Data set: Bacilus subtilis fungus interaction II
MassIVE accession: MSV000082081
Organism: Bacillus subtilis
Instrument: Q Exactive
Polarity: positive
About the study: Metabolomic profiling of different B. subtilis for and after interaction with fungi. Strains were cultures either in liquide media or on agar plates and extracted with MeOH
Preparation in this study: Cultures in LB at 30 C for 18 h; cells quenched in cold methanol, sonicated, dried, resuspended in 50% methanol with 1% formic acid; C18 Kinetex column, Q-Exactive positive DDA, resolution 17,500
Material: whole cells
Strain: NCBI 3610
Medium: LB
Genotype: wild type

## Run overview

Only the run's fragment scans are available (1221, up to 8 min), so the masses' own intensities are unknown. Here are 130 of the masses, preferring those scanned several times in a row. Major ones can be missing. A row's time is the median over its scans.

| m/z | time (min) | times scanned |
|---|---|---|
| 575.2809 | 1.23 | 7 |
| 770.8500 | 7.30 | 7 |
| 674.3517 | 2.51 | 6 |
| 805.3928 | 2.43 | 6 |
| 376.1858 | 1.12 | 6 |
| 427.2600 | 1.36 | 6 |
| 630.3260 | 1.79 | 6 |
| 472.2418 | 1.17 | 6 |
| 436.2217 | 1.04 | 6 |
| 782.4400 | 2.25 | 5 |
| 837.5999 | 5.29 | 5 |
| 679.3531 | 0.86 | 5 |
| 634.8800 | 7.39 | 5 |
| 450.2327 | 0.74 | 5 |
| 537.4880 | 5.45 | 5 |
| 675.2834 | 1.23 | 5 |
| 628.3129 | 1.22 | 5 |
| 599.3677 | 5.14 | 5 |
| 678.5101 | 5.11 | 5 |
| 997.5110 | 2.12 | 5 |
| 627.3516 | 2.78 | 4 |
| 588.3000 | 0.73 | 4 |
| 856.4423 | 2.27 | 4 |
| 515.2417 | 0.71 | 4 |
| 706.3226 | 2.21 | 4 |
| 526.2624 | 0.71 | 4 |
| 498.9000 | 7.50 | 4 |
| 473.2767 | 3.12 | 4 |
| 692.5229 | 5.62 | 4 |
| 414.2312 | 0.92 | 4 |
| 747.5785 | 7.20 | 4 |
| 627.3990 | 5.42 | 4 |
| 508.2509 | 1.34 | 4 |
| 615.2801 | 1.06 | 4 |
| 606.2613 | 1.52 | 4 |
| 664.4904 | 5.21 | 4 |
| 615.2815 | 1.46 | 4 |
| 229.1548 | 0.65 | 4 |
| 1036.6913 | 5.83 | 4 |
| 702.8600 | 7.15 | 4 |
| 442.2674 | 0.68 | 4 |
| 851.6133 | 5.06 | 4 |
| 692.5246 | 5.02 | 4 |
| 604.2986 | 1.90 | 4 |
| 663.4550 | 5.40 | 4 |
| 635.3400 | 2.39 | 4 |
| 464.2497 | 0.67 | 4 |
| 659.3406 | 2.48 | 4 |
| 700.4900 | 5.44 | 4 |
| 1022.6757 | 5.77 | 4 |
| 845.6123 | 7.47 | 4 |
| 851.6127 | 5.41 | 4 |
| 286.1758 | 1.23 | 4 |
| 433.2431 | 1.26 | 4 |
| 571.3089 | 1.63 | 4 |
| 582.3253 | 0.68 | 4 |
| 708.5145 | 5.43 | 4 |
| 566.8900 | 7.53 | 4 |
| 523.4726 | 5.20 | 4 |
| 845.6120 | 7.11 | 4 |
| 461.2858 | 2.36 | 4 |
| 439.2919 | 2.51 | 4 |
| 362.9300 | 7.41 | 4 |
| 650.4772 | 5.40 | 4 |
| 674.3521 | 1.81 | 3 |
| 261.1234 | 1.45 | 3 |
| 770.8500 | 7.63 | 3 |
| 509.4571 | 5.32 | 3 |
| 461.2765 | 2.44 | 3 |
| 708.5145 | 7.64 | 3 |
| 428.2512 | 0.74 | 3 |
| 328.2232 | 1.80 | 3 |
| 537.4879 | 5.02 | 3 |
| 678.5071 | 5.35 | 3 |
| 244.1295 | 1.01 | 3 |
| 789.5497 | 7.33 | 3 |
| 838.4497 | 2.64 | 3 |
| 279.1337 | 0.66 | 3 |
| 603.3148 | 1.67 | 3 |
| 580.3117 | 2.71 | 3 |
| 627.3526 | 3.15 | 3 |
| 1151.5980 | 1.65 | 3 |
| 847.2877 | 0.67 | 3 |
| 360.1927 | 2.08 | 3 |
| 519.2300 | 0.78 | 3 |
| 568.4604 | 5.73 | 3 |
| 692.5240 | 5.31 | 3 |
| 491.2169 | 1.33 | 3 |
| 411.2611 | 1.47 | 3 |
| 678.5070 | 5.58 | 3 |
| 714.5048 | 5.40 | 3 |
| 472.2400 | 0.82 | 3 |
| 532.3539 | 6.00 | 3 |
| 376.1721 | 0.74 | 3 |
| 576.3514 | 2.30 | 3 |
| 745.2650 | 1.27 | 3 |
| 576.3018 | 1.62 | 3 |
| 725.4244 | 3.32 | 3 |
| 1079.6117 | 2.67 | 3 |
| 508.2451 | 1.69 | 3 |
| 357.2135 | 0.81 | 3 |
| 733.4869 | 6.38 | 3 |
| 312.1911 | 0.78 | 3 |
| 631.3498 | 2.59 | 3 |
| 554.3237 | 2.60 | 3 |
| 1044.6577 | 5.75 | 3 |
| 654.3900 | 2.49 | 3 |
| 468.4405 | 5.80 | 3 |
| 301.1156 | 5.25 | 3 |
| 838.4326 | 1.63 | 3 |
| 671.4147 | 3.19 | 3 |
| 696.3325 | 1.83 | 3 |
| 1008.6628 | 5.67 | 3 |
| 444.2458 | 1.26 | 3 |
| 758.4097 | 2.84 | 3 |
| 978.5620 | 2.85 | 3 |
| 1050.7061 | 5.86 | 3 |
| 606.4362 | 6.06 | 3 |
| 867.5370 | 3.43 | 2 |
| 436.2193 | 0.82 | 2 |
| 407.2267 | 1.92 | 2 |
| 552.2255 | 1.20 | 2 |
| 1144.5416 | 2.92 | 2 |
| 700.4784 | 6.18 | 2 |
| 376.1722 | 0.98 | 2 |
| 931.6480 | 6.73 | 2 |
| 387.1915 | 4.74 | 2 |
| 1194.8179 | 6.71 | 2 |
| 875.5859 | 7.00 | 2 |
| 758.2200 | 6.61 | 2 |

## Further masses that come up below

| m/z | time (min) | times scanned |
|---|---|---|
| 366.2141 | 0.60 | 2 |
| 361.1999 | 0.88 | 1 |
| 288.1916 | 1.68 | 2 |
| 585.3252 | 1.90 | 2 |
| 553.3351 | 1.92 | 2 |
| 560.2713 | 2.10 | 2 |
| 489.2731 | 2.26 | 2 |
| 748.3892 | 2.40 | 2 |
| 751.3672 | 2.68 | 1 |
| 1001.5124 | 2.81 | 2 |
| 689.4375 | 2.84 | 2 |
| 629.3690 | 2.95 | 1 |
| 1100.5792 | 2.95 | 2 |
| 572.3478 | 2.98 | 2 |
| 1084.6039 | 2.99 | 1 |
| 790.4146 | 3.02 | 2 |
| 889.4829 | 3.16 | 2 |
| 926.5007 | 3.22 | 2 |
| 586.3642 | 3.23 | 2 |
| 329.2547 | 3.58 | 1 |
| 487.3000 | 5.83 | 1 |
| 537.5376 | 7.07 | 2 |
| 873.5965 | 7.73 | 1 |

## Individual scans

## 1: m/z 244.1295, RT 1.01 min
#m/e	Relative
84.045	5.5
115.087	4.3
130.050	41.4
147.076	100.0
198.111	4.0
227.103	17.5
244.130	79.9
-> Tentatively Pro-Gln, NC(=O)CCC(NC(=O)C1CCCN1)C(=O)O or a related isomer (C10H17N3O4, [M+H]+). Likely class: Carboxylic acids and derivatives.
Annotated peaks: 244.130: precursor; 227.103: C10H15N2O4+ (loss of NH3); 147.076: C5H11N2O3+ (loss of C5H7NO); 130.050: C5H8NO3+; 115.087: C5H11N2O+; 84.045: C4H6NO+

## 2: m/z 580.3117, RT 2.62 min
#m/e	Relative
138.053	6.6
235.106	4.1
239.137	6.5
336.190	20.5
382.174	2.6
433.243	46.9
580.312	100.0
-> Likely CC(C)C(N)C(=O)NC(C(=O)N1CCCC1C(=O)N1CCCC1C(=O)NC(Cc1ccccc1)C(=O)O)C(C)C or a close isomer (C29H43N5O6, [M+Na]+).
Annotated peaks: 580.312: precursor; 239.137: C10H20N2NaO3+; 235.106: C10H16N2NaO3+; 138.053: C5H9NNaO2+

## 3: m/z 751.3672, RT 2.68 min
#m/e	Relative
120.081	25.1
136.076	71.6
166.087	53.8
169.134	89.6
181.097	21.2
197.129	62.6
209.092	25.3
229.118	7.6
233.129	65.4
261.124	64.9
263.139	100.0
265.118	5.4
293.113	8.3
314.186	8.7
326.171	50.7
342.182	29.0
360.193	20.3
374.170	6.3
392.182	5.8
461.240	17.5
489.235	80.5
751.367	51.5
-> Likely CC(C)C(NC(=O)C1CCCN1C(=O)C(N)Cc1ccc(O)cc1)C(=O)NC(CCC(=O)O)C(=O)N1CCCC1C(=O)NC(Cc1ccccc1)C(=O)O or a close isomer (C38H50N6O10, [M+H]+). Likely class: Carboxylic acids and derivatives.
Annotated peaks: 751.367: precursor; 489.235: C24H33N4O7+; 392.182: C19H26N3O6+; 374.170: C19H24N3O5+; 360.193: C19H26N3O4+; 342.182: C19H24N3O3+; 326.171: C15H24N3O5+; 314.186: C18H24N3O2+; 265.118: C13H17N2O4+; 263.139: C14H19N2O3+; 261.124: C14H17N2O3+; 233.129: C13H17N2O2+; 229.118: C10H17N2O4+; 209.092: C10H13N2O3+; 197.129: C10H17N2O2+; 181.097: C9H13N2O2+; 169.134: C9H17N2O+; 166.087: C9H12NO2+; 136.076: C8H10NO+; 120.081: C8H10N+

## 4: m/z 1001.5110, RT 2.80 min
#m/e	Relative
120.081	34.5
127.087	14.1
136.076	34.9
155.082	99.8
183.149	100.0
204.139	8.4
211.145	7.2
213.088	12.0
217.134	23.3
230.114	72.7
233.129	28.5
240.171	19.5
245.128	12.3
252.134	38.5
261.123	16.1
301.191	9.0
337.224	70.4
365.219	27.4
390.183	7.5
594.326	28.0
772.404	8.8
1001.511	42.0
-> Tentatively CCC(C)C(NC(=O)C1CCCN1C(=O)CNC(=O)C1CCCN1C(=O)C(Cc1ccccc1)NC(=O)C1CCCN1C(=O)C(N)Cc1ccc(O)cc1)C(=O)N1CCCC1C(=O)NC(CC(N)=O)C(=O)O or a related isomer (C50H68N10O12, [M+H]+).
Annotated peaks: 1001.511: precursor; 301.191: C18H25N2O2+; 261.123: C14H17N2O3+; 252.134: C12H18N3O3+; 245.128: C14H17N2O2+; 240.171: C12H22N3O2+; 233.129: C13H17N2O2+; 217.134: C13H17N2O+; 211.145: C11H19N2O2+; 204.139: C13H18NO+; 183.149: C10H19N2O+; 155.082: C7H11N2O2+; 136.076: C8H10NO+; 127.087: C6H11N2O+; 120.081: C8H10N+
Ranked candidates for C50H68N10O12 [M+H]+: CCC(C)C(NC(=O)C1CCCN1C(=O)CNC(=O)C1CCCN1C(=O)C(Cc1ccccc1)NC(=O)C1CCCN1C(=O)C(N)Cc1ccc(O)cc1)C(=O)N1CCCC1C(=O)NC(CC(N)=O)C(=O)O, p=0.39; not listed, p=0.61

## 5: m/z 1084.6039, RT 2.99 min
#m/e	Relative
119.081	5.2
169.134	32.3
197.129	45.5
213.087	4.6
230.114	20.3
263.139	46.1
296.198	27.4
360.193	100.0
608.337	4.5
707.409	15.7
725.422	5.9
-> Tentatively CC(C)C(NC(=O)C(NC(=O)C1CCCN1C(=O)C(NC(=O)C(CCC(N)=O)NC(=O)C(N)C(C)O)C(C)O)C(C)C)C(=O)NC(C(=O)N1CCCC1C(=O)N1CCCC1C(=O)NC(Cc1ccccc1)C(=O)O)C(C)C or a related isomer (C52H81N11O14, [M+H]+).
Annotated peaks: 296.198: C15H26N3O3+; 263.139: C14H19N2O3+; 230.114: C9H16N3O4+; 213.087: C9H13N2O4+; 197.129: C10H17N2O2+; 169.134: C9H17N2O+; 119.081: C4H11N2O2+
Ranked candidates for C52H81N11O14 [M+H]+: CC(C)C(NC(=O)C(NC(=O)C1CCCN1C(=O)C(NC(=O)C(CCC(N)=O)NC(=O)C(N)C(C)O)C(C)O)C(C)C)C(=O)NC(C(=O)N1CCCC1C(=O)N1CCCC1C(=O)NC(Cc1ccccc1)C(=O)O)C(C)C, p=0.35; not listed, p=0.65

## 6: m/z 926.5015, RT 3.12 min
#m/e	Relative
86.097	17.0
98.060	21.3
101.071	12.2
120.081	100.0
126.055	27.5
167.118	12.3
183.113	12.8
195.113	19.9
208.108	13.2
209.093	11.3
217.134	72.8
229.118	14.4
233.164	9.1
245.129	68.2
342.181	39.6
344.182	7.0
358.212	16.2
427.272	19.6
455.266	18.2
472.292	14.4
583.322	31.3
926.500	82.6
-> Tentatively CCC(C)C(NC(=O)C(Cc1ccccc1)NC(=O)C1CCCN1C(=O)C1CCCN1C(=O)C(N)C(C)C)C(=O)NC(CCC(N)=O)C(=O)N1CCCC1C(=O)NC(CCC(=O)O)C(=O)O or a related isomer (C45H67N9O12, [M+H]+). Likely class: Polypeptides.
Annotated peaks: 926.500: precursor; 342.181: C19H24N3O3+; 245.129: C14H17N2O2+; 233.164: C14H21N2O+; 229.118: C10H17N2O4+; 217.134: C13H17N2O+; 209.093: C10H13N2O3+; 208.108: C10H14N3O2+; 195.113: C10H15N2O2+; 183.113: C9H15N2O2+; 167.118: C9H15N2O+; 126.055: C6H8NO2+; 120.081: C8H10N+; 101.071: C4H9N2O+; 98.060: C5H8NO+; 86.097: C5H12N+

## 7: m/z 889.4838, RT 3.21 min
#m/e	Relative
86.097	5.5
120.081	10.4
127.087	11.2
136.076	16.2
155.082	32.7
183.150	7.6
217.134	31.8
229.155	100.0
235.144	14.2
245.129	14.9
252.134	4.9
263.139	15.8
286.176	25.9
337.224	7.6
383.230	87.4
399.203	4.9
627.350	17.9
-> Tentatively CCC(C)C(NC(=O)C1CCCN1C(=O)CNC(=O)C1CCCN1C(=O)C(Cc1ccccc1)NC(=O)C1CCCN1C(=O)C(Cc1ccc(O)cc1)NC(=O)C(N)C(C)C)C(=O)O or a related isomer (C46H64N8O10, [M+H]+). Likely class: Carboxylic acids and derivatives.
Annotated peaks: 263.139: C14H19N2O3+; 252.134: C12H18N3O3+; 245.129: C14H17N2O2+; 235.144: C13H19N2O2+; 229.155: C11H21N2O3+; 217.134: C13H17N2O+; 183.150: C10H19N2O+; 155.082: C7H11N2O2+; 136.076: C8H10NO+; 127.087: C6H11N2O+; 120.081: C8H10N+; 86.097: C5H12N+
Ranked candidates for C46H64N8O10 [M+H]+: CCC(C)C(NC(=O)C1CCCN1C(=O)CNC(=O)C1CCCN1C(=O)C(Cc1ccccc1)NC(=O)C1CCCN1C(=O)C(Cc1ccc(O)cc1)NC(=O)C(N)C(C)C)C(=O)O, p=0.23; CCC(C)C(NC(=O)C1CCCN1C(=O)CNC(=O)C1CCCN1C(=O)C(Cc1ccccc1)NC(=O)C1CCCN1C(=O)C(NC(=O)C(N)Cc1ccc(O)cc1)C(C)C)C(=O)O (in silico), p=0.03; not listed, p=0.74

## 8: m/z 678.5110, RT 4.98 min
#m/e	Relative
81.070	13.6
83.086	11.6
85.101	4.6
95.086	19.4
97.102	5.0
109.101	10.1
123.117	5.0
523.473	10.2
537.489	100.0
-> [M+H]+ of PE 31:0, C36H72NO8P (rule-based lipid annotation).
Annotated peaks: 537.489: C34H65O4+; 523.473: C33H63O4+; 123.117: C9H15+; 109.101: C8H13+; 97.102: C7H13+; 95.086: C7H11+; 85.101: C6H13+; 83.086: C6H11+; 81.070: C6H9+

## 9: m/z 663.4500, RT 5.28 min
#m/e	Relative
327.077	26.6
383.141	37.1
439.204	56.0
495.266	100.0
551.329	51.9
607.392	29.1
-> Putatively Tris(2,4-di-tert-butylphenyl)phosphate (C42H63O4P, [M+H]+): CC(C)(C)c1ccc(OP(=O)(Oc2ccc(C(C)(C)C)cc2C(C)(C)C)Oc2ccc(C(C)(C)C)cc2C(C)(C)C)c(C(C)(C)C)c1.
Annotated peaks: 607.392: C38H56O4P+ (loss of C4H8); 551.329: C34H48O4P+; 495.266: C30H40O4P+; 439.204: C26H32O4P+; 383.141: C22H24O4P+

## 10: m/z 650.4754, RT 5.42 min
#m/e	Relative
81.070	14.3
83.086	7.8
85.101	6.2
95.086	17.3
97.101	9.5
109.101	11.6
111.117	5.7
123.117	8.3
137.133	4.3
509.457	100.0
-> Lipid: PE 29:0 (C34H68NO8P, [M+H]+). Sum composition; the individual chains are not resolved.
Annotated peaks: 509.457: C32H61O4+; 137.133: C10H17+; 123.117: C9H15+; 111.117: C8H15+; 109.101: C8H13+; 97.101: C7H13+; 95.086: C7H11+; 85.101: C6H13+; 83.086: C6H11+; 81.070: C6H9+

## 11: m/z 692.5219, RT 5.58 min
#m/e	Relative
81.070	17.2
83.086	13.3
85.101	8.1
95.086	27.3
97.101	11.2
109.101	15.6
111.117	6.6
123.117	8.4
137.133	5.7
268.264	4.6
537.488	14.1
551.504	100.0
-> Level 3: PE 32:0 | C37H74NO8P | [M+H]+.
Annotated peaks: 551.504: C35H67O4+; 537.488: C34H65O4+; 268.264: C17H34NO+; 137.133: C10H17+; 123.117: C9H15+; 111.117: C8H15+; 109.101: C8H13+; 97.101: C7H13+; 95.086: C7H11+; 85.101: C6H13+; 83.086: C6H11+; 81.070: C6H9+

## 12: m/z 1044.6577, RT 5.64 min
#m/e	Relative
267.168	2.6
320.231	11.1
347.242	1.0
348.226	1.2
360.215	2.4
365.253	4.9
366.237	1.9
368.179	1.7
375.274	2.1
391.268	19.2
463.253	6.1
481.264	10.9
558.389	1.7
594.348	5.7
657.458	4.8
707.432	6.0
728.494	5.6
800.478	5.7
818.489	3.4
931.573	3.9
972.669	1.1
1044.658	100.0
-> [M+Na]+ of Surfactin B (C52H91N7O13); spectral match. CC(C)CCCCCCCCC1CC(=O)NC(CCC(=O)O)C(=O)NC(CC(C)C)C(=O)NC(CC(C)C)C(=O)NC(C(C)C)C(=O)NC(CC(=O)O)C(=O)NC(CC(C)C)C(=O)NC(CC(C)C)C(=O)O1 Chain, branch and double-bond positions are not determined.

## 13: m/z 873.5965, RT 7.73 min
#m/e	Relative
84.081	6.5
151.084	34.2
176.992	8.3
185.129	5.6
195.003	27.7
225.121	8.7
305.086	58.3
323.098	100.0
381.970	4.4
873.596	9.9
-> Tentatively CCCCCCCCCCCCCCCC(=O)OCC(COP(=O)(O)OCC(O)COC(=O)C(N)CCCCN)OC(=O)CCCCCCCCCCCCCCC or a related isomer (C44H87N2O11P, [M+Na]+). Likely class: Glycerophospholipids.
Annotated peaks: 873.596: precursor; 225.121: C9H18N2NaO3+; 185.129: C9H17N2O2+; 176.992: C3H7NaO5P+; 151.084: C6H12N2NaO+; 84.081: C5H10N+
Ranked candidates for C44H87N2O11P [M+Na]+: CCCCCCCCCCCCCCCC(=O)OCC(COP(=O)(O)OCC(O)COC(=O)C(N)CCCCN)OC(=O)CCCCCCCCCCCCCCC, p=0.30; CCC(C)CCCCCCCCCCCCC(=O)OCC(COP(=O)(O)OCC(O)COC(=O)C(N)CCCCN)OC(=O)CCCCCCCCCCC(C)CC, p=0.18; CCCCCCCCCCCCCCCCC(=O)OCC(COP(=O)(O)OCC(O)COC(=O)C(N)CCCCN)OC(=O)CCCCCCCCCCCCCC, p=0.09; not listed, p=0.43

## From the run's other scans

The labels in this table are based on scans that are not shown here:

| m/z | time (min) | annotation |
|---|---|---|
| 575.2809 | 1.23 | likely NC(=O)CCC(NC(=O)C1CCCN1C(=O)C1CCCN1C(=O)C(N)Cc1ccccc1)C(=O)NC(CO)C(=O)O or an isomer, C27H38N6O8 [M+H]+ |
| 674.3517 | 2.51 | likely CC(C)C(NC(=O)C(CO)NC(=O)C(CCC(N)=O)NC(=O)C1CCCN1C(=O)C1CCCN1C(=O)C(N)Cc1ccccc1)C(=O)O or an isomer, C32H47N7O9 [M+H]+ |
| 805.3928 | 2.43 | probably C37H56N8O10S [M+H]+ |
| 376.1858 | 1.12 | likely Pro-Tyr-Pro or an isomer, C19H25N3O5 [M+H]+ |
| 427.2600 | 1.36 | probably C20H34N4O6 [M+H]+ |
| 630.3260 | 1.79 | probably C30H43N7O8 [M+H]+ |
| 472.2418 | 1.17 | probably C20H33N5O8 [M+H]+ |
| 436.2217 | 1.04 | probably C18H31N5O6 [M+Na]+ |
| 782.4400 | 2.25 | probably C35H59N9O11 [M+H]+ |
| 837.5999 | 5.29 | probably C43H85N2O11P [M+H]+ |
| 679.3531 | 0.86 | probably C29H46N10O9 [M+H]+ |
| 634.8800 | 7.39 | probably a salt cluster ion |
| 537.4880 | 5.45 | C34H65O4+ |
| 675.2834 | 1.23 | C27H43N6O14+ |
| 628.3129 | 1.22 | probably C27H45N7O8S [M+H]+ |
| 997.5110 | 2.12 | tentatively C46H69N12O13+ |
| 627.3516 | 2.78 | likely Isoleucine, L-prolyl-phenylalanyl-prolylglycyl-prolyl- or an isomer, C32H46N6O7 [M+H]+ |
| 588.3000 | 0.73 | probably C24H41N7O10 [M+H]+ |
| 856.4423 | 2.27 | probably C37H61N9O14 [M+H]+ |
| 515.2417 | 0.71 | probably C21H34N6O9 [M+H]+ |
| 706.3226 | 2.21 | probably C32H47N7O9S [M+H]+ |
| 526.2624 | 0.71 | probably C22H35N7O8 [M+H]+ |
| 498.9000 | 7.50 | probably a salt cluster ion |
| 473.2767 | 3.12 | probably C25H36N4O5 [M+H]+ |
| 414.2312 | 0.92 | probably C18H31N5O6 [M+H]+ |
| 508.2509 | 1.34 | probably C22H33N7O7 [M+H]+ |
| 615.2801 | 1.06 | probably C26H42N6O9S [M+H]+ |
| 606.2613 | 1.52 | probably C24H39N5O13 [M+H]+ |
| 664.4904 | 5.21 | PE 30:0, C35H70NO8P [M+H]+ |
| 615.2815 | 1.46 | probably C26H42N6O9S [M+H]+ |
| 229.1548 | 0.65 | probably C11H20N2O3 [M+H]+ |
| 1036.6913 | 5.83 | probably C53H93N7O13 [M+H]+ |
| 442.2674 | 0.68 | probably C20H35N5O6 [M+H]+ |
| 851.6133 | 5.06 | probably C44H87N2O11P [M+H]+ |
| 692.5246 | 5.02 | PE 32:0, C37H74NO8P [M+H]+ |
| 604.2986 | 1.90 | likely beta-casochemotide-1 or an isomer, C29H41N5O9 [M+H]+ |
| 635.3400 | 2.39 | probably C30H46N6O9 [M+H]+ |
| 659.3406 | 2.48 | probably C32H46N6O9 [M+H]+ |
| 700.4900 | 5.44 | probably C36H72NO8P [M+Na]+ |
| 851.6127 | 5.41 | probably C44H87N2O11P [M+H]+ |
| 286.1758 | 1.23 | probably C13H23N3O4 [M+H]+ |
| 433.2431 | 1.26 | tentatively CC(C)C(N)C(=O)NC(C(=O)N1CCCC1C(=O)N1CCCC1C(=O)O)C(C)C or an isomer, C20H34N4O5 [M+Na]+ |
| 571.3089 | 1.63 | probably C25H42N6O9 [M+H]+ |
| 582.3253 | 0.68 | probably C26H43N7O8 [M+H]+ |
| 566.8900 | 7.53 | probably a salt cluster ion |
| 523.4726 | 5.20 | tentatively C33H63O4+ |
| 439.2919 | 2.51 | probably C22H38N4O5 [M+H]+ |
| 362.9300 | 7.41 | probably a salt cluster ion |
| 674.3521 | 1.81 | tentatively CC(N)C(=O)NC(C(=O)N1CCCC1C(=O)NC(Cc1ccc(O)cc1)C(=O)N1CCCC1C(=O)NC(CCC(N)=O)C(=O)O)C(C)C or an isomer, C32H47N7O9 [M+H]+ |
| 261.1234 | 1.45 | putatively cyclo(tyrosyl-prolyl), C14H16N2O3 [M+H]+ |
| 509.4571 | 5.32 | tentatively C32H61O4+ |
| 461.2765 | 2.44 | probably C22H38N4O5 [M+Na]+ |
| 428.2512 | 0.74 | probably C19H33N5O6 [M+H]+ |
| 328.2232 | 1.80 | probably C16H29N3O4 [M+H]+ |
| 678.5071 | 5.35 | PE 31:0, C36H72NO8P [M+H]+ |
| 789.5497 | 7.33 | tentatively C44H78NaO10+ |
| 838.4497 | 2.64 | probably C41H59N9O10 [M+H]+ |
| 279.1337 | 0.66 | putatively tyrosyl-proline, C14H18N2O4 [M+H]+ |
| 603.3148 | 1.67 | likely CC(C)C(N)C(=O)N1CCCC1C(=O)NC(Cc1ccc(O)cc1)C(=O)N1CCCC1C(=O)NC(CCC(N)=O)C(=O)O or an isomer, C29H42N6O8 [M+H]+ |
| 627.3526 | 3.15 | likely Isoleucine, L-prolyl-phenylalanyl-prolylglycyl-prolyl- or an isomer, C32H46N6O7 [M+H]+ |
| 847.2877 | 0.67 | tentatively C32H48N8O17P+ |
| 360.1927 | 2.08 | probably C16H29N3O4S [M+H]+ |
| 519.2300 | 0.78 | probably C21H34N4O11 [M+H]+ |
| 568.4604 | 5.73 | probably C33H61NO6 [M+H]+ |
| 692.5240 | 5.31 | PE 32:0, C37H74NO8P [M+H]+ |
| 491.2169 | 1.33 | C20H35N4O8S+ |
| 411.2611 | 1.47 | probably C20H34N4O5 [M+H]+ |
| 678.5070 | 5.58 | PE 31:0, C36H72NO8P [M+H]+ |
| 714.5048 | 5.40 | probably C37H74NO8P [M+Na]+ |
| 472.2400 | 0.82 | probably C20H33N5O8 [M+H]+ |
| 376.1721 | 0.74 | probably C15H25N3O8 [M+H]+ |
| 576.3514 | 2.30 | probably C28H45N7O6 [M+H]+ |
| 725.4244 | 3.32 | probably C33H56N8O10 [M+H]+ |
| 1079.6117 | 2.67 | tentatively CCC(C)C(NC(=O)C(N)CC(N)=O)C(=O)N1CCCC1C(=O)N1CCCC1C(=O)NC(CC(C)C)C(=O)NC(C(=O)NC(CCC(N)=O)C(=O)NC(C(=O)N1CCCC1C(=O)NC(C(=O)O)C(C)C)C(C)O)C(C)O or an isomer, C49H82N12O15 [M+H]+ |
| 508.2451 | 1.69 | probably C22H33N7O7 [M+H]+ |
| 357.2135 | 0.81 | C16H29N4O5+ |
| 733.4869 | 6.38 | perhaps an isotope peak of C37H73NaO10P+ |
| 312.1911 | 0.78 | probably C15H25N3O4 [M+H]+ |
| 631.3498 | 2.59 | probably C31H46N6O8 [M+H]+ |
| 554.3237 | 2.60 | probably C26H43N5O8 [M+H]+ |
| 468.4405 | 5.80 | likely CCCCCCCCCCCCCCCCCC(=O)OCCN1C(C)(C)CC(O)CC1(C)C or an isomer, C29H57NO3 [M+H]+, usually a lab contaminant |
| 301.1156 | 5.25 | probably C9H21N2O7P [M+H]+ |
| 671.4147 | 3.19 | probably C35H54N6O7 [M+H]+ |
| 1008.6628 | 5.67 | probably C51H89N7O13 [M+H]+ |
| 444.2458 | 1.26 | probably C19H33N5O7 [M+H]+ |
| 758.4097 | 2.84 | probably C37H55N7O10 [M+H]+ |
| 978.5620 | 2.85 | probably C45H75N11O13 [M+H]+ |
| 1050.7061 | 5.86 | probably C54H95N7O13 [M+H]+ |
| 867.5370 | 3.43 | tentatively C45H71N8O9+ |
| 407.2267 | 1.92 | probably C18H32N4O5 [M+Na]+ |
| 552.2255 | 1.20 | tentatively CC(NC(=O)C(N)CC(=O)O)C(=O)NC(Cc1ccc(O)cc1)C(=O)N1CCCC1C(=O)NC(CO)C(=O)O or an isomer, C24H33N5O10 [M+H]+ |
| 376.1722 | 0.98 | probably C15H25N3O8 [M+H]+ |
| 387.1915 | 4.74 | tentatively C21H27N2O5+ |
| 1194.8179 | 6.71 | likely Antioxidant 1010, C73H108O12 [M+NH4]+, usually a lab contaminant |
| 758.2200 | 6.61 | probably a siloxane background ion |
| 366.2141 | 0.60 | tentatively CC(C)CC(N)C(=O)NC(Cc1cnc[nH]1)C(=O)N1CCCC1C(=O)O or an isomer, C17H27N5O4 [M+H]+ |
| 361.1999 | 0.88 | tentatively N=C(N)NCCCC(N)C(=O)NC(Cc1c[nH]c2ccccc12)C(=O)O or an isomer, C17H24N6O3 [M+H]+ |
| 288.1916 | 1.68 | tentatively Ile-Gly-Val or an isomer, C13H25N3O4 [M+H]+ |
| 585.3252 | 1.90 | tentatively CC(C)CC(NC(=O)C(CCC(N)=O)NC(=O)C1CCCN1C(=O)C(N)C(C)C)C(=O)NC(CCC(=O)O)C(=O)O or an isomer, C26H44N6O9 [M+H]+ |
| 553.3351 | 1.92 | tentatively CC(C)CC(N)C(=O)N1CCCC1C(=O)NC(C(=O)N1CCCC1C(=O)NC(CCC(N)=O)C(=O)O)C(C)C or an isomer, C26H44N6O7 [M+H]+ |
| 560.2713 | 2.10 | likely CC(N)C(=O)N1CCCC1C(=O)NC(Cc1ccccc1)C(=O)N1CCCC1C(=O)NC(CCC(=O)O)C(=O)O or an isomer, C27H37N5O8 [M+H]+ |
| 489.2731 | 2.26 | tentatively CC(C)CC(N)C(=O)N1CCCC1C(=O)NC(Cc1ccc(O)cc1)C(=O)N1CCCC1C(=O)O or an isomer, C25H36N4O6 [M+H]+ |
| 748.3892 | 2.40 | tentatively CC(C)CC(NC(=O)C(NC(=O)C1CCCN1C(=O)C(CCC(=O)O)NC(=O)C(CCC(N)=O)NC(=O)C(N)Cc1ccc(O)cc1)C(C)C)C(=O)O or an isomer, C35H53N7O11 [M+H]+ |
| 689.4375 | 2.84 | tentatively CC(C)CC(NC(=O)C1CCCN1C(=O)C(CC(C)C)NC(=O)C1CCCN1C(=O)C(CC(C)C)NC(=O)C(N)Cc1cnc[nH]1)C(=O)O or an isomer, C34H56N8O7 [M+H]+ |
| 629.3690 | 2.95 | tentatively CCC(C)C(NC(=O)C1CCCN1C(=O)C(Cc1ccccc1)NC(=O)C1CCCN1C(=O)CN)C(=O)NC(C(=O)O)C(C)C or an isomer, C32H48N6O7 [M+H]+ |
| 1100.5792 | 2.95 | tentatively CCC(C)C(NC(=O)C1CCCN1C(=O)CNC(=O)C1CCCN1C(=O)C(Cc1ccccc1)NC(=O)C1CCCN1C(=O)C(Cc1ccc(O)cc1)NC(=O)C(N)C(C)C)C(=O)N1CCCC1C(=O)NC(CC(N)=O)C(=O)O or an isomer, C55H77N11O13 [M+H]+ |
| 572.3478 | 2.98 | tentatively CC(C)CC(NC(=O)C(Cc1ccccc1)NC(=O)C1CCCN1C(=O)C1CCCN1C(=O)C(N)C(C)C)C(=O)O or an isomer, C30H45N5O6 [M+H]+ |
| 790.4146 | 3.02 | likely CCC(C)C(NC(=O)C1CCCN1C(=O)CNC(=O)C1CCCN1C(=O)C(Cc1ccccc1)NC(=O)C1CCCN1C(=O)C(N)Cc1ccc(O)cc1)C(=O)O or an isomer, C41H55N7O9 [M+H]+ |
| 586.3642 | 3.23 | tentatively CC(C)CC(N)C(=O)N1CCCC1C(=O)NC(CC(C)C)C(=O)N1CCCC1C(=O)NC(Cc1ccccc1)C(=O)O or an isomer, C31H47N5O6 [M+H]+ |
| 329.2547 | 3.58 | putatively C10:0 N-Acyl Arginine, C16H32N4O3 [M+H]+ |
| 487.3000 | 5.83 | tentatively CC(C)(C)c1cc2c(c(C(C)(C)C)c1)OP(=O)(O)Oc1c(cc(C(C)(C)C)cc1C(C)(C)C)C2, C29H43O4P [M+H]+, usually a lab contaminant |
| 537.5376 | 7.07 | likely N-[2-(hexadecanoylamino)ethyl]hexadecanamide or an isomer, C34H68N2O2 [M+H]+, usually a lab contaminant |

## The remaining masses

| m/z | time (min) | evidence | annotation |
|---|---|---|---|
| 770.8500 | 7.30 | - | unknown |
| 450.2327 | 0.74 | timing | probably [M+Na]+ of the molecule that gives 428.2512 (C19H33N5O6) |
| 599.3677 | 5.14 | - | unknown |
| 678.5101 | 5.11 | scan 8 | PE 31:0, C36H72NO8P [M+H]+ |
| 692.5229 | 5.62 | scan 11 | PE 32:0, C37H74NO8P [M+H]+ |
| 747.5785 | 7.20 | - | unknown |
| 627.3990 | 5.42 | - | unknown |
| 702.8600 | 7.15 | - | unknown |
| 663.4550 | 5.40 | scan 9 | putatively Tris(2,4-di-tert-butylphenyl)phosphate, C42H63O4P [M+H]+, usually a lab contaminant |
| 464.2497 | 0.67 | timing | probably [M+Na]+ of the molecule that gives 442.2674 (C20H35N5O6) |
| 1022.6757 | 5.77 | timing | probably [M+H]+ of the molecule that gives 1044.6577 (putatively Surfactin B or an isomer) |
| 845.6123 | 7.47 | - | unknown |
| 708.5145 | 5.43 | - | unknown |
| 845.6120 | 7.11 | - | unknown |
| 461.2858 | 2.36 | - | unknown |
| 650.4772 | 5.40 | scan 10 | PE 29:0, C34H68NO8P [M+H]+ |
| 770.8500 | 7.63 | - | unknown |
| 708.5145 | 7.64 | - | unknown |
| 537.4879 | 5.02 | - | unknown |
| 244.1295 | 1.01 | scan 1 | tentatively Pro-Gln or an isomer, C10H17N3O4 [M+H]+ |
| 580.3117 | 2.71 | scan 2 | likely CC(C)C(N)C(=O)NC(C(=O)N1CCCC1C(=O)N1CCCC1C(=O)NC(Cc1ccccc1)C(=O)O)C(C)C or an isomer, C29H43N5O6 [M+Na]+ |
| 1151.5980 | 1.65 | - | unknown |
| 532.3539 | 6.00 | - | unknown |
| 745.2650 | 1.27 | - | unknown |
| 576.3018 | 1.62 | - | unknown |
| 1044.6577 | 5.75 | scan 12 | putatively Surfactin B or an isomer, C52H91N7O13 [M+Na]+ |
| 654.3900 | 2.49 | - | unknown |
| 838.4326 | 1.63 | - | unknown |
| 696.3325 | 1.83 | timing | probably [M+Na]+ of the molecule that gives 674.3521 (C32H47N7O9) |
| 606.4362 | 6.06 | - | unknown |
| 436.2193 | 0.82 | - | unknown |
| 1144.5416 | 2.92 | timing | probably [M+2Na-H]+ of the molecule that gives 1100.5792 (C55H77N11O13) |
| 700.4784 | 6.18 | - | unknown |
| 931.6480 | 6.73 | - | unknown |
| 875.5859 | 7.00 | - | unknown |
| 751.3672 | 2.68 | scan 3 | likely CC(C)C(NC(=O)C1CCCN1C(=O)C(N)Cc1ccc(O)cc1)C(=O)NC(CCC(=O)O)C(=O)N1CCCC1C(=O)NC(Cc1ccccc1)C(=O)O or an isomer, C38H50N6O10 [M+H]+ |
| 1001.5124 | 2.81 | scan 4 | tentatively CCC(C)C(NC(=O)C1CCCN1C(=O)CNC(=O)C1CCCN1C(=O)C(Cc1ccccc1)NC(=O)C1CCCN1C(=O)C(N)Cc1ccc(O)cc1)C(=O)N1CCCC1C(=O)NC(CC(N)=O)C(=O)O or an isomer, C50H68N10O12 [M+H]+ |
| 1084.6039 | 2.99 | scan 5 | tentatively CC(C)C(NC(=O)C(NC(=O)C1CCCN1C(=O)C(NC(=O)C(CCC(N)=O)NC(=O)C(N)C(C)O)C(C)O)C(C)C)C(=O)NC(C(=O)N1CCCC1C(=O)N1CCCC1C(=O)NC(Cc1ccccc1)C(=O)O)C(C)C or an isomer, C52H81N11O14 [M+H]+ |
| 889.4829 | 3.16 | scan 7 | tentatively CCC(C)C(NC(=O)C1CCCN1C(=O)CNC(=O)C1CCCN1C(=O)C(Cc1ccccc1)NC(=O)C1CCCN1C(=O)C(Cc1ccc(O)cc1)NC(=O)C(N)C(C)C)C(=O)O or an isomer, C46H64N8O10 [M+H]+ |
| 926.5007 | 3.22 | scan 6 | tentatively CCC(C)C(NC(=O)C(Cc1ccccc1)NC(=O)C1CCCN1C(=O)C1CCCN1C(=O)C(N)C(C)C)C(=O)NC(CCC(N)=O)C(=O)N1CCCC1C(=O)NC(CCC(=O)O)C(=O)O or an isomer, C45H67N9O12 [M+H]+ |
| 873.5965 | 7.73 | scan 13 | tentatively CCCCCCCCCCCCCCCC(=O)OCC(COP(=O)(O)OCC(O)COC(=O)C(N)CCCCN)OC(=O)CCCCCCCCCCCCCCC or an isomer, C44H87N2O11P [M+Na]+ |

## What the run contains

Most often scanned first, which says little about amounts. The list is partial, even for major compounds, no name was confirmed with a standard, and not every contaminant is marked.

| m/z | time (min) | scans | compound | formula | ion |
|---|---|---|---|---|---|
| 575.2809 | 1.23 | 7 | likely NC(=O)CCC(NC(=O)C1CCCN1C(=O)C1CCCN1C(=O)C(N)Cc1ccccc1)C(=O)NC(CO)C(=O)O or an isomer | C27H38N6O8 | [M+H]+ |
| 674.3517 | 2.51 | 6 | likely CC(C)C(NC(=O)C(CO)NC(=O)C(CCC(N)=O)NC(=O)C1CCCN1C(=O)C1CCCN1C(=O)C(N)Cc1ccccc1)C(=O)O or an isomer | C32H47N7O9 | [M+H]+ |
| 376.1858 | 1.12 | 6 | likely Pro-Tyr-Pro or an isomer | C19H25N3O5 | [M+H]+ |
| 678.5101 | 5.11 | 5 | PE 31:0 | C36H72NO8P | [M+H]+ |
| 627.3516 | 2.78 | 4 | likely Isoleucine, L-prolyl-phenylalanyl-prolylglycyl-prolyl- or an isomer | C32H46N6O7 | [M+H]+ |
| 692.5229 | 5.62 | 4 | PE 32:0 | C37H74NO8P | [M+H]+ |
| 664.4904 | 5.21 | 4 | PE 30:0 | C35H70NO8P | [M+H]+ |
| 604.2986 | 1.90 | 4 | likely beta-casochemotide-1 or an isomer | C29H41N5O9 | [M+H]+ |
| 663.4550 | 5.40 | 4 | putatively Tris(2,4-di-tert-butylphenyl)phosphate, usually a lab contaminant | C42H63O4P | [M+H]+ |
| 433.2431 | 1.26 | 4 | tentatively CC(C)C(N)C(=O)NC(C(=O)N1CCCC1C(=O)N1CCCC1C(=O)O)C(C)C or an isomer | C20H34N4O5 | [M+Na]+ |
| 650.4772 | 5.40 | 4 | PE 29:0 | C34H68NO8P | [M+H]+ |
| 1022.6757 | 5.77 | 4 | putatively Surfactin B or an isomer | C52H91N7O13 | probably [M+H]+ |
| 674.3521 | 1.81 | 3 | tentatively CC(N)C(=O)NC(C(=O)N1CCCC1C(=O)NC(Cc1ccc(O)cc1)C(=O)N1CCCC1C(=O)NC(CCC(N)=O)C(=O)O)C(C)C or an isomer | C32H47N7O9 | [M+H]+ |
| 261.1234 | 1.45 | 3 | putatively cyclo(tyrosyl-prolyl) | C14H16N2O3 | [M+H]+ |
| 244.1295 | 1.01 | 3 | tentatively Pro-Gln or an isomer | C10H17N3O4 | [M+H]+ |
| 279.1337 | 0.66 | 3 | putatively tyrosyl-proline | C14H18N2O4 | [M+H]+ |
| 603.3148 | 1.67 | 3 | likely CC(C)C(N)C(=O)N1CCCC1C(=O)NC(Cc1ccc(O)cc1)C(=O)N1CCCC1C(=O)NC(CCC(N)=O)C(=O)O or an isomer | C29H42N6O8 | [M+H]+ |
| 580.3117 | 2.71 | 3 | likely CC(C)C(N)C(=O)NC(C(=O)N1CCCC1C(=O)N1CCCC1C(=O)NC(Cc1ccccc1)C(=O)O)C(C)C or an isomer | C29H43N5O6 | [M+Na]+ |
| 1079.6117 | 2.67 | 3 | tentatively CCC(C)C(NC(=O)C(N)CC(N)=O)C(=O)N1CCCC1C(=O)N1CCCC1C(=O)NC(CC(C)C)C(=O)NC(C(=O)NC(CCC(N)=O)C(=O)NC(C(=O)N1CCCC1C(=O)NC(C(=O)O)C(C)C)C(C)O)C(C)O or an isomer | C49H82N12O15 | [M+H]+ |
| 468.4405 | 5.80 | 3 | likely CCCCCCCCCCCCCCCCCC(=O)OCCN1C(C)(C)CC(O)CC1(C)C or an isomer, usually a lab contaminant | C29H57NO3 | [M+H]+ |
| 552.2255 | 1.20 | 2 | tentatively CC(NC(=O)C(N)CC(=O)O)C(=O)NC(Cc1ccc(O)cc1)C(=O)N1CCCC1C(=O)NC(CO)C(=O)O or an isomer | C24H33N5O10 | [M+H]+ |
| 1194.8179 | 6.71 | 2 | likely Antioxidant 1010, usually a lab contaminant | C73H108O12 | [M+NH4]+ |
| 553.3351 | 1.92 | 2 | tentatively CC(C)CC(N)C(=O)N1CCCC1C(=O)NC(C(=O)N1CCCC1C(=O)NC(CCC(N)=O)C(=O)O)C(C)C or an isomer | C26H44N6O7 | [M+H]+ |
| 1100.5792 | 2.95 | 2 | tentatively CCC(C)C(NC(=O)C1CCCN1C(=O)CNC(=O)C1CCCN1C(=O)C(Cc1ccccc1)NC(=O)C1CCCN1C(=O)C(Cc1ccc(O)cc1)NC(=O)C(N)C(C)C)C(=O)N1CCCC1C(=O)NC(CC(N)=O)C(=O)O or an isomer | C55H77N11O13 | [M+H]+ |
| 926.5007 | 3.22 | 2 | tentatively CCC(C)C(NC(=O)C(Cc1ccccc1)NC(=O)C1CCCN1C(=O)C1CCCN1C(=O)C(N)C(C)C)C(=O)NC(CCC(N)=O)C(=O)N1CCCC1C(=O)NC(CCC(=O)O)C(=O)O or an isomer | C45H67N9O12 | [M+H]+ |
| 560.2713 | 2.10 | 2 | likely CC(N)C(=O)N1CCCC1C(=O)NC(Cc1ccccc1)C(=O)N1CCCC1C(=O)NC(CCC(=O)O)C(=O)O or an isomer | C27H37N5O8 | [M+H]+ |
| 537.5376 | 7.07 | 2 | likely N-[2-(hexadecanoylamino)ethyl]hexadecanamide or an isomer, usually a lab contaminant | C34H68N2O2 | [M+H]+ |
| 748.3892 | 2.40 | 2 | tentatively CC(C)CC(NC(=O)C(NC(=O)C1CCCN1C(=O)C(CCC(=O)O)NC(=O)C(CCC(N)=O)NC(=O)C(N)Cc1ccc(O)cc1)C(C)C)C(=O)O or an isomer | C35H53N7O11 | [M+H]+ |
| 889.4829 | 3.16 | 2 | tentatively CCC(C)C(NC(=O)C1CCCN1C(=O)CNC(=O)C1CCCN1C(=O)C(Cc1ccccc1)NC(=O)C1CCCN1C(=O)C(Cc1ccc(O)cc1)NC(=O)C(N)C(C)C)C(=O)O or an isomer | C46H64N8O10 | [M+H]+ |
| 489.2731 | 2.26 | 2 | tentatively CC(C)CC(N)C(=O)N1CCCC1C(=O)NC(Cc1ccc(O)cc1)C(=O)N1CCCC1C(=O)O or an isomer | C25H36N4O6 | [M+H]+ |
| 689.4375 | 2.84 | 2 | tentatively CC(C)CC(NC(=O)C1CCCN1C(=O)C(CC(C)C)NC(=O)C1CCCN1C(=O)C(CC(C)C)NC(=O)C(N)Cc1cnc[nH]1)C(=O)O or an isomer | C34H56N8O7 | [M+H]+ |
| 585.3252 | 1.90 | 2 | tentatively CC(C)CC(NC(=O)C(CCC(N)=O)NC(=O)C1CCCN1C(=O)C(N)C(C)C)C(=O)NC(CCC(=O)O)C(=O)O or an isomer | C26H44N6O9 | [M+H]+ |
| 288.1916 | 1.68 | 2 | tentatively Ile-Gly-Val or an isomer | C13H25N3O4 | [M+H]+ |
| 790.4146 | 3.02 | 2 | likely CCC(C)C(NC(=O)C1CCCN1C(=O)CNC(=O)C1CCCN1C(=O)C(Cc1ccccc1)NC(=O)C1CCCN1C(=O)C(N)Cc1ccc(O)cc1)C(=O)O or an isomer | C41H55N7O9 | [M+H]+ |
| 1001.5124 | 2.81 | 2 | tentatively CCC(C)C(NC(=O)C1CCCN1C(=O)CNC(=O)C1CCCN1C(=O)C(Cc1ccccc1)NC(=O)C1CCCN1C(=O)C(N)Cc1ccc(O)cc1)C(=O)N1CCCC1C(=O)NC(CC(N)=O)C(=O)O or an isomer | C50H68N10O12 | [M+H]+ |
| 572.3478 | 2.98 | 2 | tentatively CC(C)CC(NC(=O)C(Cc1ccccc1)NC(=O)C1CCCN1C(=O)C1CCCN1C(=O)C(N)C(C)C)C(=O)O or an isomer | C30H45N5O6 | [M+H]+ |
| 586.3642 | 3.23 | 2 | tentatively CC(C)CC(N)C(=O)N1CCCC1C(=O)NC(CC(C)C)C(=O)N1CCCC1C(=O)NC(Cc1ccccc1)C(=O)O or an isomer | C31H47N5O6 | [M+H]+ |
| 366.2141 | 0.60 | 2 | tentatively CC(C)CC(N)C(=O)NC(Cc1cnc[nH]1)C(=O)N1CCCC1C(=O)O or an isomer | C17H27N5O4 | [M+H]+ |
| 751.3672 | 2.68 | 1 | likely CC(C)C(NC(=O)C1CCCN1C(=O)C(N)Cc1ccc(O)cc1)C(=O)NC(CCC(=O)O)C(=O)N1CCCC1C(=O)NC(Cc1ccccc1)C(=O)O or an isomer | C38H50N6O10 | [M+H]+ |
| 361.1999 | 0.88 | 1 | tentatively N=C(N)NCCCC(N)C(=O)NC(Cc1c[nH]c2ccccc12)C(=O)O or an isomer | C17H24N6O3 | [M+H]+ |
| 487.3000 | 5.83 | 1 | tentatively CC(C)(C)c1cc2c(c(C(C)(C)C)c1)OP(=O)(O)Oc1c(cc(C(C)(C)C)cc1C(C)(C)C)C2, usually a lab contaminant | C29H43O4P | [M+H]+ |
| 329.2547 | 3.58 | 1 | putatively C10:0 N-Acyl Arginine | C16H32N4O3 | [M+H]+ |
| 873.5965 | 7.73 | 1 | tentatively CCCCCCCCCCCCCCCC(=O)OCC(COP(=O)(O)OCC(O)COC(=O)C(N)CCCCN)OC(=O)CCCCCCCCCCCCCCC or an isomer | C44H87N2O11P | [M+Na]+ |
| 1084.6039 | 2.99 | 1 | tentatively CC(C)C(NC(=O)C(NC(=O)C1CCCN1C(=O)C(NC(=O)C(CCC(N)=O)NC(=O)C(N)C(C)O)C(C)O)C(C)C)C(=O)NC(C(=O)N1CCCC1C(=O)N1CCCC1C(=O)NC(Cc1ccccc1)C(=O)O)C(C)C or an isomer | C52H81N11O14 | [M+H]+ |
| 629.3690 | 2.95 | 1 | tentatively CCC(C)C(NC(=O)C1CCCN1C(=O)C(Cc1ccccc1)NC(=O)C1CCCN1C(=O)CN)C(=O)NC(C(=O)O)C(C)C or an isomer | C32H48N6O7 | [M+H]+ |